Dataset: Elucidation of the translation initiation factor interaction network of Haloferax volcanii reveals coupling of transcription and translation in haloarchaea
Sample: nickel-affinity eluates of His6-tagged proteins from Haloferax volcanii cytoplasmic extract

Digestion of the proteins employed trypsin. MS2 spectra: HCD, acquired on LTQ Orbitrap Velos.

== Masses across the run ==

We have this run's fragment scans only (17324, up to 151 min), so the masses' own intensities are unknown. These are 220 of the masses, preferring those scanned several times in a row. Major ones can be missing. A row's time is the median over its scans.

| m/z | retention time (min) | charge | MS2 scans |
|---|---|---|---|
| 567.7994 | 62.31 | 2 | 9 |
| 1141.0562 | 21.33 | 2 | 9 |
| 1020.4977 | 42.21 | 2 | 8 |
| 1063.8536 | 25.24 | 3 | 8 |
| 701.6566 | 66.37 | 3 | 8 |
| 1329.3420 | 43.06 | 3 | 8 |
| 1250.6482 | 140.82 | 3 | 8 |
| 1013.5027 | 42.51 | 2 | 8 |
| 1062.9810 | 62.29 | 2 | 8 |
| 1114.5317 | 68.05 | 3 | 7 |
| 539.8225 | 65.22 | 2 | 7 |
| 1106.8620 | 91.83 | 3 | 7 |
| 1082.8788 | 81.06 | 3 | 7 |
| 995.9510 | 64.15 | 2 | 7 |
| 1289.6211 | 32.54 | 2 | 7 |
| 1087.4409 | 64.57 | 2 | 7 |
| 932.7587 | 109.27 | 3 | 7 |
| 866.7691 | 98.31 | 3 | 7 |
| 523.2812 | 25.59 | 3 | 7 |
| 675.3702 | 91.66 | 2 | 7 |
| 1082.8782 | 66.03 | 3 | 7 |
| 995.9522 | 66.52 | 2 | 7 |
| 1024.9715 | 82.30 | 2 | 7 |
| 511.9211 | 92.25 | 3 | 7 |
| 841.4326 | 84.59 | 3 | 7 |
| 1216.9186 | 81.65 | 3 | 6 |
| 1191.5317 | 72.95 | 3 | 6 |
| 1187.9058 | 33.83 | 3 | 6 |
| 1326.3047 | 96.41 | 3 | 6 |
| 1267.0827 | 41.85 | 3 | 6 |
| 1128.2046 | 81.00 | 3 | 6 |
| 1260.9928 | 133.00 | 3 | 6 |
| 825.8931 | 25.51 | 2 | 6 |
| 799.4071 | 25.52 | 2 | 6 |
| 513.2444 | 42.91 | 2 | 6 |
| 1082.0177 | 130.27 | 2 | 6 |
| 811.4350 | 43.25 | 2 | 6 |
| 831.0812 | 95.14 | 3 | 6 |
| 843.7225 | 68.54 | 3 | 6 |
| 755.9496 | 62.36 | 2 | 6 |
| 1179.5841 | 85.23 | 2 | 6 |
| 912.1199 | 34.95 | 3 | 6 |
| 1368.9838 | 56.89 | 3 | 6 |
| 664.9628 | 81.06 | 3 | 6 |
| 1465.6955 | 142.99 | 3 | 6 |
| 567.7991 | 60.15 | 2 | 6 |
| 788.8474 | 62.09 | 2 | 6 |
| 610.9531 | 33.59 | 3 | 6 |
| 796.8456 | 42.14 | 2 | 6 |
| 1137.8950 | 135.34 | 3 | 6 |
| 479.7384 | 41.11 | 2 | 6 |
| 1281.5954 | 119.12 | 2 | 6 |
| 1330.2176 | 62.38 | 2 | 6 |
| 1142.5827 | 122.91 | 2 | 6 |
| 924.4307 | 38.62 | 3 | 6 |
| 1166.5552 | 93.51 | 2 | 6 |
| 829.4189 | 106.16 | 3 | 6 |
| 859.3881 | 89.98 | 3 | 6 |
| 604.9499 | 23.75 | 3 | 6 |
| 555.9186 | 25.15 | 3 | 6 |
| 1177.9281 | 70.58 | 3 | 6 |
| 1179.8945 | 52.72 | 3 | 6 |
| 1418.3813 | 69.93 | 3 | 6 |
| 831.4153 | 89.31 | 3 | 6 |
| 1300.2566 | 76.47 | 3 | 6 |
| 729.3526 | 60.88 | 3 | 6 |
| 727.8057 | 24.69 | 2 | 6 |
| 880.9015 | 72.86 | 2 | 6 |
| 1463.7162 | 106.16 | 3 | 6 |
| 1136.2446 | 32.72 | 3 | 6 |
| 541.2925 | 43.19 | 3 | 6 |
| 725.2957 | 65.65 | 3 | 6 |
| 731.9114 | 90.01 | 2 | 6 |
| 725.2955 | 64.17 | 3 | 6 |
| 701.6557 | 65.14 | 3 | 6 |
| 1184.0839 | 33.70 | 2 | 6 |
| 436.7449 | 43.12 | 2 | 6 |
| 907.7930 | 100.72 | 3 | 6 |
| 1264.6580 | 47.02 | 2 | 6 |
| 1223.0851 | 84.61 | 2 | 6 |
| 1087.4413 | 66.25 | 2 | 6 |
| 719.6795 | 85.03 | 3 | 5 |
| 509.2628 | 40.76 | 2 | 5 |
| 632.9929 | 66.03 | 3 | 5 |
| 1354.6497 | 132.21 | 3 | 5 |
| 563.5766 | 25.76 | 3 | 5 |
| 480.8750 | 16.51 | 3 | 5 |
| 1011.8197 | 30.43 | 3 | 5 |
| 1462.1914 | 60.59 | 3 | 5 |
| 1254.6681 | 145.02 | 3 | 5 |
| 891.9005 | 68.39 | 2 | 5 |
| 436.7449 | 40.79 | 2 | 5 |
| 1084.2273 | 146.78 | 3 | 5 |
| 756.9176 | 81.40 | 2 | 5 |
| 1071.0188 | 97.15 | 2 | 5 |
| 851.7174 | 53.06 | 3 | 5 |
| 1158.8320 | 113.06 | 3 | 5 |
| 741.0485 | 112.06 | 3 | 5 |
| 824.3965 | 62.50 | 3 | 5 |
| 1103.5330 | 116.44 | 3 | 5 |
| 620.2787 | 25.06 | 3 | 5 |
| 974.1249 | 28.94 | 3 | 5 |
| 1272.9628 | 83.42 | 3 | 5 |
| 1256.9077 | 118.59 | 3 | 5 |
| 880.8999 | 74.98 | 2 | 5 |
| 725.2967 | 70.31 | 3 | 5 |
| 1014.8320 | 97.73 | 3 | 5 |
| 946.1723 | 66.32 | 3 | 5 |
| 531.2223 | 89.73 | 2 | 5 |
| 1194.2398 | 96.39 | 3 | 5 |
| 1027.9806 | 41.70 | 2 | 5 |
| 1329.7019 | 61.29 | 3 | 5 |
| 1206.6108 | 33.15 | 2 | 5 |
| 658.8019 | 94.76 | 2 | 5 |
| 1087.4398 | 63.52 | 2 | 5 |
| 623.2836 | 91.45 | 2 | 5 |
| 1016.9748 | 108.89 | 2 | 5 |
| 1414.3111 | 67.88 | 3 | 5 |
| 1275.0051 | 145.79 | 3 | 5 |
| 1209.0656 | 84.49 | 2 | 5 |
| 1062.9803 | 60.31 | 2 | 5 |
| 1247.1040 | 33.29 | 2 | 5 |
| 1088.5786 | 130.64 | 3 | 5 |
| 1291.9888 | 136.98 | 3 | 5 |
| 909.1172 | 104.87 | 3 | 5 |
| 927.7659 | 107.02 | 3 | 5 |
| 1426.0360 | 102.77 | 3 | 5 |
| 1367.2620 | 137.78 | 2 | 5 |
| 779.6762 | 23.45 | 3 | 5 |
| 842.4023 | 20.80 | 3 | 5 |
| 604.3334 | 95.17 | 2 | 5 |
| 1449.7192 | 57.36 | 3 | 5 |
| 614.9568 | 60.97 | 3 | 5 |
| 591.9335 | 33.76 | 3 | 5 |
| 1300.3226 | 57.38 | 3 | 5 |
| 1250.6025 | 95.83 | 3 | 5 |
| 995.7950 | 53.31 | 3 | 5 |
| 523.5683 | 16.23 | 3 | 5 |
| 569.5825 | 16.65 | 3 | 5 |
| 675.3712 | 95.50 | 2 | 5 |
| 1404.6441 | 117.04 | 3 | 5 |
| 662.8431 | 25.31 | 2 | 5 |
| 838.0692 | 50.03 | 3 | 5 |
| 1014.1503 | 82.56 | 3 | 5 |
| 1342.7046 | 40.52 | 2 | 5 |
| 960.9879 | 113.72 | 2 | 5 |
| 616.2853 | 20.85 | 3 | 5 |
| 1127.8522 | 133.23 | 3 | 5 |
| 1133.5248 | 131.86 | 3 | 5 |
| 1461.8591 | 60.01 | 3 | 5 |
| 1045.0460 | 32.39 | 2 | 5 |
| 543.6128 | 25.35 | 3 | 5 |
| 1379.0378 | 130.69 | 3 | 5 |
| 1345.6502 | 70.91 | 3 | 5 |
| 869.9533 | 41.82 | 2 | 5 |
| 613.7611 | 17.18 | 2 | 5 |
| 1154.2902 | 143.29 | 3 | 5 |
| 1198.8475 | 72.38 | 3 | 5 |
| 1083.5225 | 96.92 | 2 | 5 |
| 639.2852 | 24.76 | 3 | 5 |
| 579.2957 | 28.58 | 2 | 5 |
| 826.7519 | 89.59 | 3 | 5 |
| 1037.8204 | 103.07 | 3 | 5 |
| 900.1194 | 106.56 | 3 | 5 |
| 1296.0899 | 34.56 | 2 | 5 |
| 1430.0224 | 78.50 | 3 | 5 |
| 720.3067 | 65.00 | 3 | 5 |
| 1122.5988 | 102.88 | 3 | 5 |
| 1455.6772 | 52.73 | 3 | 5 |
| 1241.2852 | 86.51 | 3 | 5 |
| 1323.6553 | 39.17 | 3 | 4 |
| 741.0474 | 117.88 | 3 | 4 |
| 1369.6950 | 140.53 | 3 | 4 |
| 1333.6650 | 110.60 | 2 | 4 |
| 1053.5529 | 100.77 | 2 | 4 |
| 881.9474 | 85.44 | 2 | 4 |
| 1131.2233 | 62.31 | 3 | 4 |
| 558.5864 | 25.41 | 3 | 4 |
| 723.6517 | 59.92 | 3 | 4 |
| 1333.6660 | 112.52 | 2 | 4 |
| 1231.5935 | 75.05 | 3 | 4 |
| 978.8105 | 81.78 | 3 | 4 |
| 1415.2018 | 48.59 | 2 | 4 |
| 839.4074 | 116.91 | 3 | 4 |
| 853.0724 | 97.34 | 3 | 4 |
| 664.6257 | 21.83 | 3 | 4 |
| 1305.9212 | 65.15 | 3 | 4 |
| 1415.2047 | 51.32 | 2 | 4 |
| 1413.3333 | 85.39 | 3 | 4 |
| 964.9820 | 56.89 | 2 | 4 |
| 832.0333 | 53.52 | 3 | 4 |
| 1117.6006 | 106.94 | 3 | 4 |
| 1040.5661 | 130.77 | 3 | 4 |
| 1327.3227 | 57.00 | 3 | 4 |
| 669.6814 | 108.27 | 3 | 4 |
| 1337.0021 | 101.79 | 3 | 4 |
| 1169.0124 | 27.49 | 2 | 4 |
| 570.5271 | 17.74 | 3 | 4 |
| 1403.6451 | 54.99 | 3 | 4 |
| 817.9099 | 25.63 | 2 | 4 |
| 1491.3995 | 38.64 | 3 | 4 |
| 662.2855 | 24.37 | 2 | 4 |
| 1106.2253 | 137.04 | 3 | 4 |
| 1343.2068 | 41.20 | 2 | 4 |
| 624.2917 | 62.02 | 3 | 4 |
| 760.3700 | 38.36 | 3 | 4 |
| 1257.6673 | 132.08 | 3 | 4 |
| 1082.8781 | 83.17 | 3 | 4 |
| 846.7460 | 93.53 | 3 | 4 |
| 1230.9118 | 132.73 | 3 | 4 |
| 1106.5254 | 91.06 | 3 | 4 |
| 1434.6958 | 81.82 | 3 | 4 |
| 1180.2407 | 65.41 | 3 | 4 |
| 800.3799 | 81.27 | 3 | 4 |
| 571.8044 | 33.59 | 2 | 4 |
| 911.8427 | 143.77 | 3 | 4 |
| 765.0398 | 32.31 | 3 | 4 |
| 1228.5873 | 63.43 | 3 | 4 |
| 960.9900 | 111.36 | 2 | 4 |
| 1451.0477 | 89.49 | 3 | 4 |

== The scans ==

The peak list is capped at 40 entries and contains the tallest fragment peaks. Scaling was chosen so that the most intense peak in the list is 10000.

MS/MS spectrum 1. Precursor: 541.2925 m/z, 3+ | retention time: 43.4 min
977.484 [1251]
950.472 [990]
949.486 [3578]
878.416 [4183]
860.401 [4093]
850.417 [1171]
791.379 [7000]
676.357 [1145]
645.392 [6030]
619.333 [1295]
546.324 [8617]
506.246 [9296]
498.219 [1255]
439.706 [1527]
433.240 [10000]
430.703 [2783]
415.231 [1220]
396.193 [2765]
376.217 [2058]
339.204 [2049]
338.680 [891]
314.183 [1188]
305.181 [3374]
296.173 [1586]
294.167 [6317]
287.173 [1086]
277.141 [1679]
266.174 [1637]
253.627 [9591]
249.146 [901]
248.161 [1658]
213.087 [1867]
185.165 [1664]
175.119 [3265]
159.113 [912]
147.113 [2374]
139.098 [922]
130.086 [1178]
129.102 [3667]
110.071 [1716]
Possible identities:
1. RHPDIGDSVVIGAGTK: firm
Annotation: {"433.240": "y5", "253.627": "b4²⁺", "506.246": "b4", "546.324": "y6", "791.379": "b7", "294.167": "b2", "645.392": "y7", "878.416": "b8", "860.401": "b8-H2O", "129.102": "y1-H2O", "949.486": "a9", "305.181": "y3", "430.703": "b8-H2O²⁺", "396.193": "b7²⁺", "147.113": "y1", "376.217": "y4", "213.087": "internal PD", "110.071": "imm H", "277.141": "b2-NH3", "248.161": "y2", "266.174": "a2", "439.706": "b8²⁺", "619.333": "b5", "498.219": "internal PDIGD", "977.484": "b9", "415.231": "y5-H2O", "130.086": "y1-NH3", "850.417": "a8", "676.357": "b6", "287.173": "y3-H2O", "338.680": "b6²⁺"}

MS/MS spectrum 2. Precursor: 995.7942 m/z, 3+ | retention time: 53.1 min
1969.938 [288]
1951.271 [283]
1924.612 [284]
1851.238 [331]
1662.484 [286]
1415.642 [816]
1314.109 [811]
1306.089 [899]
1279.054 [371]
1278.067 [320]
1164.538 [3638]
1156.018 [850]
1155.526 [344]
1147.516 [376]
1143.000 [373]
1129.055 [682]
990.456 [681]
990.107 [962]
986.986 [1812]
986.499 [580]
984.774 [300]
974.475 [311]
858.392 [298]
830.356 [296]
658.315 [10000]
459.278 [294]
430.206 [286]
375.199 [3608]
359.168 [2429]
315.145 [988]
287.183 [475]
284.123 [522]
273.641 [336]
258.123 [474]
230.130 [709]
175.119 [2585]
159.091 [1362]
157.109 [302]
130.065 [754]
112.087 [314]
Possible identities:
1. RSDAVGTYQGRW[Oxidation]AGVSGYVEGDPADAER: speculative
Annotation: {"658.315": "y6", "1164.538": "b22²⁺", "375.199": "y3", "175.119": "y1", "359.168": "b3", "159.091": "imm W", "1306.089": "b25²⁺", "1156.018": "b22-NH3²⁺", "1314.109": "y25²⁺", "284.123": "internal DPA", "1155.526": "b22-H2O²⁺", "112.087": "imm R-NH3", "157.109": "y1-H2O", "830.356": "y8", "430.206": "b4"}

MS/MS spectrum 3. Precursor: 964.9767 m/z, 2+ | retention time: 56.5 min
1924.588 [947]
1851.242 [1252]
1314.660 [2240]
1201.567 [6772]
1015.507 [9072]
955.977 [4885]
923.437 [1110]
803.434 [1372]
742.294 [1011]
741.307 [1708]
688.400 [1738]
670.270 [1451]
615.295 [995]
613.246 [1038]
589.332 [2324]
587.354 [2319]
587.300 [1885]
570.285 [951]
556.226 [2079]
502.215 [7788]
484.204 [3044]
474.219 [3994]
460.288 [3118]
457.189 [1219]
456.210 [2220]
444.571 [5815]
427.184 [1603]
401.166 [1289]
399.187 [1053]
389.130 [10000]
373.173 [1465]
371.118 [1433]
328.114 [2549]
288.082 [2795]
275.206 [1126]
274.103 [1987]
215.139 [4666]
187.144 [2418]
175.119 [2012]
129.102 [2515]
Possible identities:
1. ITGDDIIGEPDDVENAKK: firm
Annotation: {"389.130": "internal TGDD", "1015.507": "y9", "502.215": "b5", "1201.567": "y11", "955.977": "prec-H2O²⁺", "215.139": "b2", "474.219": "a5", "460.288": "y4", "484.204": "b5-H2O", "288.082": "internal GDD", "328.114": "internal PDD", "129.102": "y1-H2O", "187.144": "a2", "589.332": "y5", "1314.660": "y12", "556.226": "internal PDDVE", "274.103": "internal TGD", "688.400": "y6", "427.184": "internal PDDV", "670.270": "internal PDDVEN", "803.434": "y7", "401.166": "internal GDDI", "275.206": "y2", "615.295": "b6"}

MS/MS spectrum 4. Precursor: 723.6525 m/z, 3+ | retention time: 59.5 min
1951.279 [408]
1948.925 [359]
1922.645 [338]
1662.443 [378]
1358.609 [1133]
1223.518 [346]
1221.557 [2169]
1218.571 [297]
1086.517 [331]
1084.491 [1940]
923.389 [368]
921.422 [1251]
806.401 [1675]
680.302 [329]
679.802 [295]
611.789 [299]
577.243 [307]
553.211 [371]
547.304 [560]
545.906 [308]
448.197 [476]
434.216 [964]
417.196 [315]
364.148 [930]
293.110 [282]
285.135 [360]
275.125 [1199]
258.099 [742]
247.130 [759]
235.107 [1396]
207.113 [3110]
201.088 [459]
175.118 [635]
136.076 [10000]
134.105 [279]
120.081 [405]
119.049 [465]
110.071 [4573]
Possible identities:
1. YAEYFHHHYDMQLAGMR: firm
Annotation: {"136.076": "imm Y", "110.071": "imm H", "207.113": "a2", "1221.557": "y10", "1084.491": "y9", "806.401": "y7", "235.107": "b2", "921.422": "y8", "275.125": "internal HH", "1358.609": "y11", "434.216": "y4", "364.148": "b3", "247.130": "internal HH-CO", "175.118": "y1", "547.304": "y5", "448.197": "internal YFH", "201.088": "internal AE", "120.081": "imm F", "553.211": "internal HHYD", "923.389": "b15-H2O²⁺", "285.135": "internal FH", "680.302": "y11²⁺ M+1", "417.196": "y4-NH3", "577.243": "internal EYFH", "679.802": "y11²⁺", "293.110": "internal EY"}

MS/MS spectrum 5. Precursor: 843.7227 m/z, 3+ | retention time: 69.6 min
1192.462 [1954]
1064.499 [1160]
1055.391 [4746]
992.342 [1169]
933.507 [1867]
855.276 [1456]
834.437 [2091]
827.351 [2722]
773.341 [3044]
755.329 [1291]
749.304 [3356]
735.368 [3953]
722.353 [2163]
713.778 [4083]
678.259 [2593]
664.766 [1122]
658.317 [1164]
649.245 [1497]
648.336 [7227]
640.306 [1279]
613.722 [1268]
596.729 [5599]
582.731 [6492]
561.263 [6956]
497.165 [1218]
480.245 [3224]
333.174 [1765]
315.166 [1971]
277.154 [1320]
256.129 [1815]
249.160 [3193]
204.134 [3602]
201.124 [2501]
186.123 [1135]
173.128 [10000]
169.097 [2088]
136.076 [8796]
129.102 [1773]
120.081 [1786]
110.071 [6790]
Possible identities:
1. TVDQDHEDDHYAAVVVSPAFEGK: firm
Annotation: {"173.128": "a2", "136.076": "imm Y", "648.336": "y6", "110.071": "imm H", "596.729": "b10²⁺", "1055.391": "b9", "713.778": "b12²⁺", "735.368": "y7", "204.134": "y2", "749.304": "b13²⁺", "480.245": "y4", "678.259": "b11²⁺", "201.124": "b2", "834.437": "y8", "169.097": "internal PA", "315.166": "y3-H2O", "1192.462": "b10", "933.507": "y9", "256.129": "internal SPA", "120.081": "imm F", "129.102": "y1-H2O", "333.174": "y3", "497.165": "internal DHED", "186.123": "y2-H2O"}

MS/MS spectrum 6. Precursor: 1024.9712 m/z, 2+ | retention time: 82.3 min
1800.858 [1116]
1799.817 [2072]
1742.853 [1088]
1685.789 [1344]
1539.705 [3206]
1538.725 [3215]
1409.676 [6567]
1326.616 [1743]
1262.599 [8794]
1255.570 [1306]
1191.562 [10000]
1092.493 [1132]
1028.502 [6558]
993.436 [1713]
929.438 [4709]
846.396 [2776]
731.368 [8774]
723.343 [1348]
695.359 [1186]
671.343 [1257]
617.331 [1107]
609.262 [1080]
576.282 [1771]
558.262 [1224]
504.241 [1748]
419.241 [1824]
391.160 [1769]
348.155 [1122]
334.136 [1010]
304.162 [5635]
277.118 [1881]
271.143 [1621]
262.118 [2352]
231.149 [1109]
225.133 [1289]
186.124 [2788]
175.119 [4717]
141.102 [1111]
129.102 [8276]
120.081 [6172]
Possible identities:
1. GKGGFEFAYVM[Oxidation]DNLAEER: firm
Annotation: {"1191.562": "y10-CH4SO", "1262.599": "y11-CH4SO", "731.368": "y6", "1409.676": "y12-CH4SO", "1028.502": "y9-CH4SO", "120.081": "imm F", "304.162": "y2", "175.119": "y1", "929.438": "y8-CH4SO", "186.124": "b2", "846.396": "y7", "262.118": "internal GGF", "1799.817": "y16-CH4SO", "576.282": "b6", "391.160": "internal GGFE", "504.241": "y4", "1326.616": "y11", "993.436": "y8", "723.343": "b7", "1685.789": "y14-CH4SO", "1255.570": "y10", "225.133": "b3-H2O", "558.262": "b6-H2O", "1092.493": "y9", "348.155": "internal EFA", "617.331": "y5"}

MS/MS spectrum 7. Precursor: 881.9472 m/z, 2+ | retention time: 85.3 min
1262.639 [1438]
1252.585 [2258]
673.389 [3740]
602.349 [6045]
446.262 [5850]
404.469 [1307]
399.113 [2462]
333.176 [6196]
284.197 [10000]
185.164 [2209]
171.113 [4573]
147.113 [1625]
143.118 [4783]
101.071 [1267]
Possible identities:
1. GIIVQDDGEYAGVIGEK: firm
Annotation: {"284.197": "b3", "333.176": "y3", "602.349": "y6", "446.262": "y4", "143.118": "a2", "171.113": "b2", "673.389": "y7", "147.113": "y1", "101.071": "imm Q"}

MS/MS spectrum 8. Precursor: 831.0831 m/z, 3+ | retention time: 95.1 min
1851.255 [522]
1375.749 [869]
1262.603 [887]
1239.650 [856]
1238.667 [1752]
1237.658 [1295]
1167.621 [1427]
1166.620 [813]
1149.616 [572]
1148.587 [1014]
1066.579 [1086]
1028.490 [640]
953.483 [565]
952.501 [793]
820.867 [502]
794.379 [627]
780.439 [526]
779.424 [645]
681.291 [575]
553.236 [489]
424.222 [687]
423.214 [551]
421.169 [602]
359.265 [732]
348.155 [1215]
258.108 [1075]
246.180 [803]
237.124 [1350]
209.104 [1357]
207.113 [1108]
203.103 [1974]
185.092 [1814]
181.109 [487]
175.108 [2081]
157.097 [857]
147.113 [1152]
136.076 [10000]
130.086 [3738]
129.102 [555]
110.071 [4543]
Possible identities:
1. TTYAGAETGHQLLHTMYEQLVK: good
Annotation: {"136.076": "imm Y", "110.071": "imm H", "130.086": "y1-NH3", "175.108": "a2", "203.103": "b2", "185.092": "b2-H2O", "348.155": "b3-H2O", "147.113": "y1", "258.108": "internal EQ", "1148.587": "y9", "246.180": "y2", "359.265": "y3", "779.424": "y6", "421.169": "internal YEQ", "129.102": "y1-H2O"}

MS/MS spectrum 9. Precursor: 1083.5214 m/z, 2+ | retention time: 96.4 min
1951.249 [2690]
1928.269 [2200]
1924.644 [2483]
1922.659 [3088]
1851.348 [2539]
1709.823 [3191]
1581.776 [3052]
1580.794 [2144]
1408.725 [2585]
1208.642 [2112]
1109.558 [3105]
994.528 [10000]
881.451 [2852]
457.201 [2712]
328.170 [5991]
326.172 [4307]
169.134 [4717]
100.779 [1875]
Possible identities:
1. MPVEEGDTVVDLGTGSGYALR: good
Annotation: {"994.528": "y10", "328.170": "b3", "326.172": "internal PVE", "1709.823": "y17", "1109.558": "y11", "881.451": "y9", "1408.725": "y14", "1580.794": "y16", "1208.642": "y12"}

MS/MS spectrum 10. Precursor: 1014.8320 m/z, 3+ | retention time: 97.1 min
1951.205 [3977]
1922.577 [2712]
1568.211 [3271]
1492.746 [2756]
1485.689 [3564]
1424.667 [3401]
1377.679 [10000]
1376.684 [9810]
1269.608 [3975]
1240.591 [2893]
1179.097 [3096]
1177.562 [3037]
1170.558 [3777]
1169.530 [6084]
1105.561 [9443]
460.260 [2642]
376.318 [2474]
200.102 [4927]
Possible identities:
1. YYRDQGETVGVIAVDPSSPYTGGAVLGDR: tentative
Annotation: {"1377.679": "y14 M+1", "1376.684": "y14", "1105.561": "y11", "1169.530": "b10", "460.260": "y4"}

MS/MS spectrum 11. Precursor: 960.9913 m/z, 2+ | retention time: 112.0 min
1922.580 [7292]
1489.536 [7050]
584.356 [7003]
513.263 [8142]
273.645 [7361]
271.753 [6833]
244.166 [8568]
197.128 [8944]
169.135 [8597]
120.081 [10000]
Possible identities:
1. FDFAAAQGLTSVVTPGDPK: tentative
Annotation: {"120.081": "imm F", "244.166": "y2", "513.263": "y5"}

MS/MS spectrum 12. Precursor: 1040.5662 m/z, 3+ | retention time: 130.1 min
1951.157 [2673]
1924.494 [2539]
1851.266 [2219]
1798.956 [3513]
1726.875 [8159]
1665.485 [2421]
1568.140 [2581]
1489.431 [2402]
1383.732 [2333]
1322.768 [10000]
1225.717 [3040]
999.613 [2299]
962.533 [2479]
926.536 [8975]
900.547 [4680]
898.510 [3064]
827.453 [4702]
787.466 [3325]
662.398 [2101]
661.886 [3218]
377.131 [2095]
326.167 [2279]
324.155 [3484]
Possible identities:
1. LVRDEITVLETNLDDAPPEVLGGLQATLK: good
Annotation: {"1322.768": "y13", "926.536": "b8", "1726.875": "b15", "827.453": "b7", "900.547": "y9", "324.155": "internal PPE", "787.466": "y8", "661.886": "y13²⁺", "1225.717": "y12", "1383.732": "b12", "999.613": "y10"}

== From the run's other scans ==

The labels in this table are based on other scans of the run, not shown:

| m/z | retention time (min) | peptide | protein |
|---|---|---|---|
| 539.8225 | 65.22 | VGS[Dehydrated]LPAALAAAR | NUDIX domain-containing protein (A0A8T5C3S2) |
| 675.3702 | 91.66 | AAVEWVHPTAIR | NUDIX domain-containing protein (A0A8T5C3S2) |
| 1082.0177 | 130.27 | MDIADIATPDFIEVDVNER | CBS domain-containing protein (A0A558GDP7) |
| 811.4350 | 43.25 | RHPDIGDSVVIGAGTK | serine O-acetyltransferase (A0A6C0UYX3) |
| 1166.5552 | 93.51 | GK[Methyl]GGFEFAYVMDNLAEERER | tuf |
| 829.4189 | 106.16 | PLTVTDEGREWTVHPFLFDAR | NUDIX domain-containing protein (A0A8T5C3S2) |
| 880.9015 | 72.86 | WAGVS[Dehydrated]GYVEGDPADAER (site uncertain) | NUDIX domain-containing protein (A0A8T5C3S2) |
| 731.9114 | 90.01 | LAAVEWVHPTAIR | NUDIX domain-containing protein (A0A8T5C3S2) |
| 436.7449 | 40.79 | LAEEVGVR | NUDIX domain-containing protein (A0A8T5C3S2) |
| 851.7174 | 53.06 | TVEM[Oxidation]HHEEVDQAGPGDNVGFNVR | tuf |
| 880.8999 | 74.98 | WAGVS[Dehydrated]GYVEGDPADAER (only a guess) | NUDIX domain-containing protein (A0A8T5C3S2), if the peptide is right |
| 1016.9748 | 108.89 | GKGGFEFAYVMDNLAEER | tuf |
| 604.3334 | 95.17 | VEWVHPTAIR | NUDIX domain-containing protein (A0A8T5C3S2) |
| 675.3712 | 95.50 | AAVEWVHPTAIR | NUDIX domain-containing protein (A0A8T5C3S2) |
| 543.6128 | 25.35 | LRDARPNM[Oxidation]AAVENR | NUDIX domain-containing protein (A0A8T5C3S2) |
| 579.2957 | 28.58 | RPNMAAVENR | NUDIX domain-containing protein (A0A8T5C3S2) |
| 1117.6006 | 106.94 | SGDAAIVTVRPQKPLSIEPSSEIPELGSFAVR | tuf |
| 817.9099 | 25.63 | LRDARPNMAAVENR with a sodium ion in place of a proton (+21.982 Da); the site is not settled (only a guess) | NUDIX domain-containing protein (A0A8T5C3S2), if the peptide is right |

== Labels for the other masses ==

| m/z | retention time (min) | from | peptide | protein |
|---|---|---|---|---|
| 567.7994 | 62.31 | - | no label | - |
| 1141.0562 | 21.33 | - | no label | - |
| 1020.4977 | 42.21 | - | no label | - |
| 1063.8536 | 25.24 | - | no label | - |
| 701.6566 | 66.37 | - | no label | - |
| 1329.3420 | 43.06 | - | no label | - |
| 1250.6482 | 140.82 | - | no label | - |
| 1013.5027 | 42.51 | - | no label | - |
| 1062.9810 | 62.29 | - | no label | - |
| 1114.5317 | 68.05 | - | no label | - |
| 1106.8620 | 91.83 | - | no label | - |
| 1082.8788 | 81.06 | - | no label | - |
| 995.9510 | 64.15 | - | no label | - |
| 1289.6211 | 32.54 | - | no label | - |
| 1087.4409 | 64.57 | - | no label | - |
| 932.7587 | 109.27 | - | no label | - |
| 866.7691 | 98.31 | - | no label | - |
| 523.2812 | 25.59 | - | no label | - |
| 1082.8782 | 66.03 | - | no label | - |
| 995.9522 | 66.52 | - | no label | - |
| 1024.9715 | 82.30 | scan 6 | GKGGFEFAYVM[Oxidation]DNLAEER | tuf |
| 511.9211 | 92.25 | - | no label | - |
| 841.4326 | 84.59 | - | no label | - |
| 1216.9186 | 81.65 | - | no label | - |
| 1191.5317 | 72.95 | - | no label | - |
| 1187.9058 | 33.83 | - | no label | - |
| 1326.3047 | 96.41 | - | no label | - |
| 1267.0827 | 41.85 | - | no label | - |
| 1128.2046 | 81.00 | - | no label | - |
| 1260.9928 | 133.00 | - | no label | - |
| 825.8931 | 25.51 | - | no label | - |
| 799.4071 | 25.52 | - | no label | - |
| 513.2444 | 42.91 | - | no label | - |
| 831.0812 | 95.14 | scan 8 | TTYAGAETGHQLLHTMYEQLVK | succinate dehydrogenase (A0A8T5CNG6) |
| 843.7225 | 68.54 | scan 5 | TVDQDHEDDHYAAVVVSPAFEGK | BolA family transcriptional regulator (A0A558GC38) |
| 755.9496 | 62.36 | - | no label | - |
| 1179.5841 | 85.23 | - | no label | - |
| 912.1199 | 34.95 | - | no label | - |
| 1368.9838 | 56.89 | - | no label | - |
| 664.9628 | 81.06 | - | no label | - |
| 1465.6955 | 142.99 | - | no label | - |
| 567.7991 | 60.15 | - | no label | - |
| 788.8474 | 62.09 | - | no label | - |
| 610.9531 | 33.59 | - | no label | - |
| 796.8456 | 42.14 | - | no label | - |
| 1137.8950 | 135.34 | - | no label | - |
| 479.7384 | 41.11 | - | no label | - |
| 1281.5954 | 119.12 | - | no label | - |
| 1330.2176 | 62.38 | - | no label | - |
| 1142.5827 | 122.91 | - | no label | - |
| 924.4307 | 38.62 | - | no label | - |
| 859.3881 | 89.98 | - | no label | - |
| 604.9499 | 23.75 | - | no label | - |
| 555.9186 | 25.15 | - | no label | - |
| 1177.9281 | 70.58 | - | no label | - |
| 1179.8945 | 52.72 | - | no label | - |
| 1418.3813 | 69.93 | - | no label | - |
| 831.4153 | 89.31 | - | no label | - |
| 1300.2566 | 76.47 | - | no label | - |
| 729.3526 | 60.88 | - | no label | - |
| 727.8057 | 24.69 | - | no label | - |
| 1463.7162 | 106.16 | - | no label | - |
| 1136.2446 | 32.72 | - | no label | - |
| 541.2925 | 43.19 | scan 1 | RHPDIGDSVVIGAGTK | serine O-acetyltransferase (A0A6C0UYX3) |
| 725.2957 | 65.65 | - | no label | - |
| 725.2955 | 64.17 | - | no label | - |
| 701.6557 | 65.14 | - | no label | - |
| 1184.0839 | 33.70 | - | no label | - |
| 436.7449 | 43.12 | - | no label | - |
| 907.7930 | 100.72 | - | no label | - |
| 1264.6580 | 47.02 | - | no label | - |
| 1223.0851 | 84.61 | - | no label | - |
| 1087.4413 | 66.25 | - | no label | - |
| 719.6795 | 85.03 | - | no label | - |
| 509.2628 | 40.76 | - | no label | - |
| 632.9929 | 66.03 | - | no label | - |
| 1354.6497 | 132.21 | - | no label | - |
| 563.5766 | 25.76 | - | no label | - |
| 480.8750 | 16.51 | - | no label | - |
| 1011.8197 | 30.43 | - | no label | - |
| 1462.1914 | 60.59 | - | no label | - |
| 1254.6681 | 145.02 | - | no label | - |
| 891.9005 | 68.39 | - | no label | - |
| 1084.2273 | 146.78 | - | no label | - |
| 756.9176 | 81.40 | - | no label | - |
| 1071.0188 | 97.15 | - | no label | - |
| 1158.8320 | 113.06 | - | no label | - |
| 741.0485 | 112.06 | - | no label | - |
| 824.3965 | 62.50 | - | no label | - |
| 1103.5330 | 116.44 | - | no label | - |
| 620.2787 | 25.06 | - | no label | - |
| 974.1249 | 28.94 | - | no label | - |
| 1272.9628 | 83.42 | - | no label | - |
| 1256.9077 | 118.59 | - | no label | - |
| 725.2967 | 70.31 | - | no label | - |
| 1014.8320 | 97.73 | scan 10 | YYRDQGETVGVIAVDPSSPYTGGAVLGDR (uncertain) | meaB, if the peptide is right |
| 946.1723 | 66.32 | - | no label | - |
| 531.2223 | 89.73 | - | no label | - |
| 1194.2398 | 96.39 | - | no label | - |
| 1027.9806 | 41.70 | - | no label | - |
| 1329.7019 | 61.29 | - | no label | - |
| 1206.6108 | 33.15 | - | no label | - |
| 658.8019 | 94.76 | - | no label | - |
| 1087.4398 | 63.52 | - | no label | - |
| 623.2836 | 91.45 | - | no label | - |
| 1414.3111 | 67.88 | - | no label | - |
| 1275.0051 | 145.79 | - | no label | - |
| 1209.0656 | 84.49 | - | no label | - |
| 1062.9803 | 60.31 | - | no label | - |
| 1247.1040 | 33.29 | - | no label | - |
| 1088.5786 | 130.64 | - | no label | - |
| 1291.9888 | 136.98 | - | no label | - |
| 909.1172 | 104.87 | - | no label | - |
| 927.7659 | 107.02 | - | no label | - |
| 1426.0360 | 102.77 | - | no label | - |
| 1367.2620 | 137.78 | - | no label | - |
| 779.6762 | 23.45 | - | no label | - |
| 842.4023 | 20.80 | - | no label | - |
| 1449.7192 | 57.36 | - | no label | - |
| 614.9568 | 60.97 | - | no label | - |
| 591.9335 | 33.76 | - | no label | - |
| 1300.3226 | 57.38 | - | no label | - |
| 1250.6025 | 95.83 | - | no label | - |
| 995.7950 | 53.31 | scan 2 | RSDAVGTYQGRW[Oxidation]AGVSGYVEGDPADAER (only a guess) | NUDIX domain-containing protein (A0A8T5C3S2), if the peptide is right |
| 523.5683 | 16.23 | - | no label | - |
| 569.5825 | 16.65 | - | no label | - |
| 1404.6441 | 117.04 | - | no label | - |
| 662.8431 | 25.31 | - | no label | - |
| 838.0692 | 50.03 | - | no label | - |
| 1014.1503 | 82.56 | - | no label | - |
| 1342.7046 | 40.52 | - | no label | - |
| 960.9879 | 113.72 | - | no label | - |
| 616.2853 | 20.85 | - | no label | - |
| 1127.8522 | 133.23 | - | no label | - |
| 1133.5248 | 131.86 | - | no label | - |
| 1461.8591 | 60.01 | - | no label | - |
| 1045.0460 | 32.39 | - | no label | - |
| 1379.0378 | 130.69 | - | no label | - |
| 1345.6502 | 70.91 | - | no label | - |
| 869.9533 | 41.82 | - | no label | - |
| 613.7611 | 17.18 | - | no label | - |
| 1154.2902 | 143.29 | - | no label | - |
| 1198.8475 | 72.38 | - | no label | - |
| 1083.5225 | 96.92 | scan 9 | MPVEEGDTVVDLGTGSGYALR | Class I SAM-dependent methyltransferase (A0A8T5C9S0) |
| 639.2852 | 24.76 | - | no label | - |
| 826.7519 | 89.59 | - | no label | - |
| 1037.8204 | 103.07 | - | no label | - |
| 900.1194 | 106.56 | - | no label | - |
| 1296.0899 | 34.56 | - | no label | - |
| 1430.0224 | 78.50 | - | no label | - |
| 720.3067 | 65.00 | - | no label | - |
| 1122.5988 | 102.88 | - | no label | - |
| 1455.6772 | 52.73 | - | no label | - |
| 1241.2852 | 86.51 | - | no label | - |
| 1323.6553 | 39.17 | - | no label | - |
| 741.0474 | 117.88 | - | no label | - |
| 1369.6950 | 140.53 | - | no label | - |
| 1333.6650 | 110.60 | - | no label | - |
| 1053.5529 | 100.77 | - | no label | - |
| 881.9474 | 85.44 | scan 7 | GIIVQDDGEYAGVIGEK | CBS domain-containing protein (A0A558GDP7) |
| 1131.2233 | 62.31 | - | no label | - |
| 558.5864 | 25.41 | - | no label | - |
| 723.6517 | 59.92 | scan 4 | YAEYFHHHYDMQLAGMR | NAD-dependent epimerase/dehydratase family protein (A0A8T5C4A5) |
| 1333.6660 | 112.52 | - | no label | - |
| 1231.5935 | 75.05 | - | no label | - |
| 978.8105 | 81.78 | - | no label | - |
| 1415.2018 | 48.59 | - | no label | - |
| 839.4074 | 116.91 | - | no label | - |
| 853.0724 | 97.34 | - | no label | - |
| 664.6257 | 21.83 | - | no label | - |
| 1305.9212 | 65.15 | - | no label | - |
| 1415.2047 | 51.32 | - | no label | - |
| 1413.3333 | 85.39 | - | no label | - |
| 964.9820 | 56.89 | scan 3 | ITGDDIIGEPDDVENAKK | Aldo/keto reductase (A0A8T5C2H6) |
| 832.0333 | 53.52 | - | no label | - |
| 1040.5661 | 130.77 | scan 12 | LVRDEITVLETNLDDAPPEVLGGLQATLK | larC |
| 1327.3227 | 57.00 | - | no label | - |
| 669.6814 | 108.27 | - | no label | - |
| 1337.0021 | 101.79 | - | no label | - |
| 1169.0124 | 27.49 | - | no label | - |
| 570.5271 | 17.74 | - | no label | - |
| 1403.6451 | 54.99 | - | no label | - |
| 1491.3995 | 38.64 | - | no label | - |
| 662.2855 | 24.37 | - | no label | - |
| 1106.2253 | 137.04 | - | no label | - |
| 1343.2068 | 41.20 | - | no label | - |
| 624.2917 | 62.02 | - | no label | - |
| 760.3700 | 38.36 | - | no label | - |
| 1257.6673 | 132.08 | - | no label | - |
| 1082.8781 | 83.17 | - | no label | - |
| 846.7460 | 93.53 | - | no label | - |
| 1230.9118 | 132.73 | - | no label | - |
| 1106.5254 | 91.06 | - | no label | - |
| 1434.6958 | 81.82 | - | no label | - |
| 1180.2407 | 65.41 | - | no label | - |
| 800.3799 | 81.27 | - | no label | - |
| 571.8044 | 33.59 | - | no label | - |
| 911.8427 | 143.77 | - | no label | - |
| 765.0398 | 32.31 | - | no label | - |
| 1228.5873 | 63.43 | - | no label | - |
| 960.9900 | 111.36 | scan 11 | FDFAAAQGLTSVVTPGDPK (uncertain) | Aldo/keto reductase (A0A8T5CLV1), if the peptide is right |
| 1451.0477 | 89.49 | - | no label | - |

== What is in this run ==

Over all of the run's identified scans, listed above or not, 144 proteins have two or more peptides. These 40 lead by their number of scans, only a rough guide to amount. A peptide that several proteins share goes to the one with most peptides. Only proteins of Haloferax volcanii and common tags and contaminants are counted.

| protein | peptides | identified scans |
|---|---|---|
| NUDIX domain-containing protein (JK351_12485, A0A8T5C3S2) | 175 | 1993 |
| Elongation factor 1-alpha (tuf, A0A6C0USX6) | 103 | 485 |
| ATP-binding protein (JK351_12610, A0A8T5CEP5) | 25 | 58 |
| Rrf2 family transcriptional regulator (JK351_09405, A0A8T5CXZ1) | 18 | 50 |
| Cytochrome c (CYCS, P00004, Equus caballus), a common contaminant | 18 | 45 |
| Heme-binding protein (JK351_12795, A0A8T5CGM3) | 17 | 45 |
| NAD-dependent epimerase/dehydratase family protein (JK351_11940, A0A8T5C4A5) | 12 | 44 |
| Methylmalonyl Co-A mutase-associated GTPase MeaB (meaB, A0A558G8S4) | 16 | 37 |
| succinate dehydrogenase (JK351_05205, A0A8T5CNG6) | 18 | 32 |
| Aspartate carbamoyltransferase (pyrB, A0A558G866) | 14 | 32 |
| CBS domain-containing protein (FQA18_03875, A0A558GDP7) | 9 | 31 |
| RimK family protein (C498_18463, A0A384LCE4) | 14 | 27 |
| DUF3209 family protein (GOC85_11635, A0A8T5C829) | 10 | 27 |
| Winged helix-turn-helix transcriptional regulator (FQA18_15905, A0A558G7F8) | 12 | 26 |
| serine O-acetyltransferase (FQA18_17640, A0A6C0UYX3) | 9 | 26 |
| Aldo/keto reductase (JK351_04475, A0A8T5CLV1) | 10 | 25 |
| Anthranilate phosphoribosyltransferase (JK351_08275, A0A8T5CB29) | 12 | 24 |
| Deoxyhypusine synthase (JK351_15705, A0A8T5CR17) | 10 | 24 |
| Class I SAM-dependent methyltransferase (JK351_06460, A0A8T5C9S0) | 4 | 22 |
| Cobyrinate a,c-diamide synthase (cbiA, A0A384L560) | 14 | 21 |
| NAD(P)/FAD-dependent oxidoreductase (JK351_17155, A0A8T5C4U4) | 11 | 21 |
| Transcriptional regulator (FQA18_17945, A0A558FYM5) | 11 | 20 |
| Probable translation initiation factor IF-2 (infB, A0A8T5C3N7) | 14 | 19 |
| NAD-dependent glucose-6-phosphate dehydrogenase (azf, D4GS48) | 10 | 19 |
| Ornithine cyclodeaminase (JK351_03835, A0A8T5BWY1) | 9 | 19 |
| BolA family transcriptional regulator (FQA18_07150, A0A558GC38) | 4 | 18 |
| Large ribosomal subunit protein uL15 (rpl15, A0A6C0UYD0) | 8 | 17 |
| Alpha/beta hydrolase family protein (JK351_09940, A0A8T5C0D8) | 11 | 16 |
| HGPRTase-like protein 1 (HVO_1072, D4GVR1) | 8 | 16 |
| tRNA (pseudouridine(54)-N(1))-methyltransferase (trmY, D4GTL8) | 6 | 16 |
| Amidohydrolase (JK351_01440, A0A8T5BVU9) | 10 | 15 |
| Conditioned medium-induced protein 2 (cmi2, Q8X276) | 7 | 15 |
| Tyrosine-type recombinase/integrase (FQA18_14100, A0A558G8F3) | 12 | 14 |
| AbrB/MazE/SpoVT family DNA-binding domain-containing protein (FQA18_03420, A0A558GDY4) | 11 | 14 |
| Molybdenum cofactor biosynthesis protein (JK351_04385, A0A8T5CVB5) | 8 | 13 |
| Alanine dehydrogenase (ala, A0A6C0UNH3) | 7 | 13 |
| Metal-binding protein (FQA18_15175, A0A558G7V1) | 6 | 13 |
| Arginase (rocF, D4GZ04) | 9 | 12 |
| HTH domain protein (HVO_C0081, D4H0G1) | 8 | 12 |
| Nucleoside phosphorylase (JK351_09415, A0A8T5CBE3) | 9 | 11 |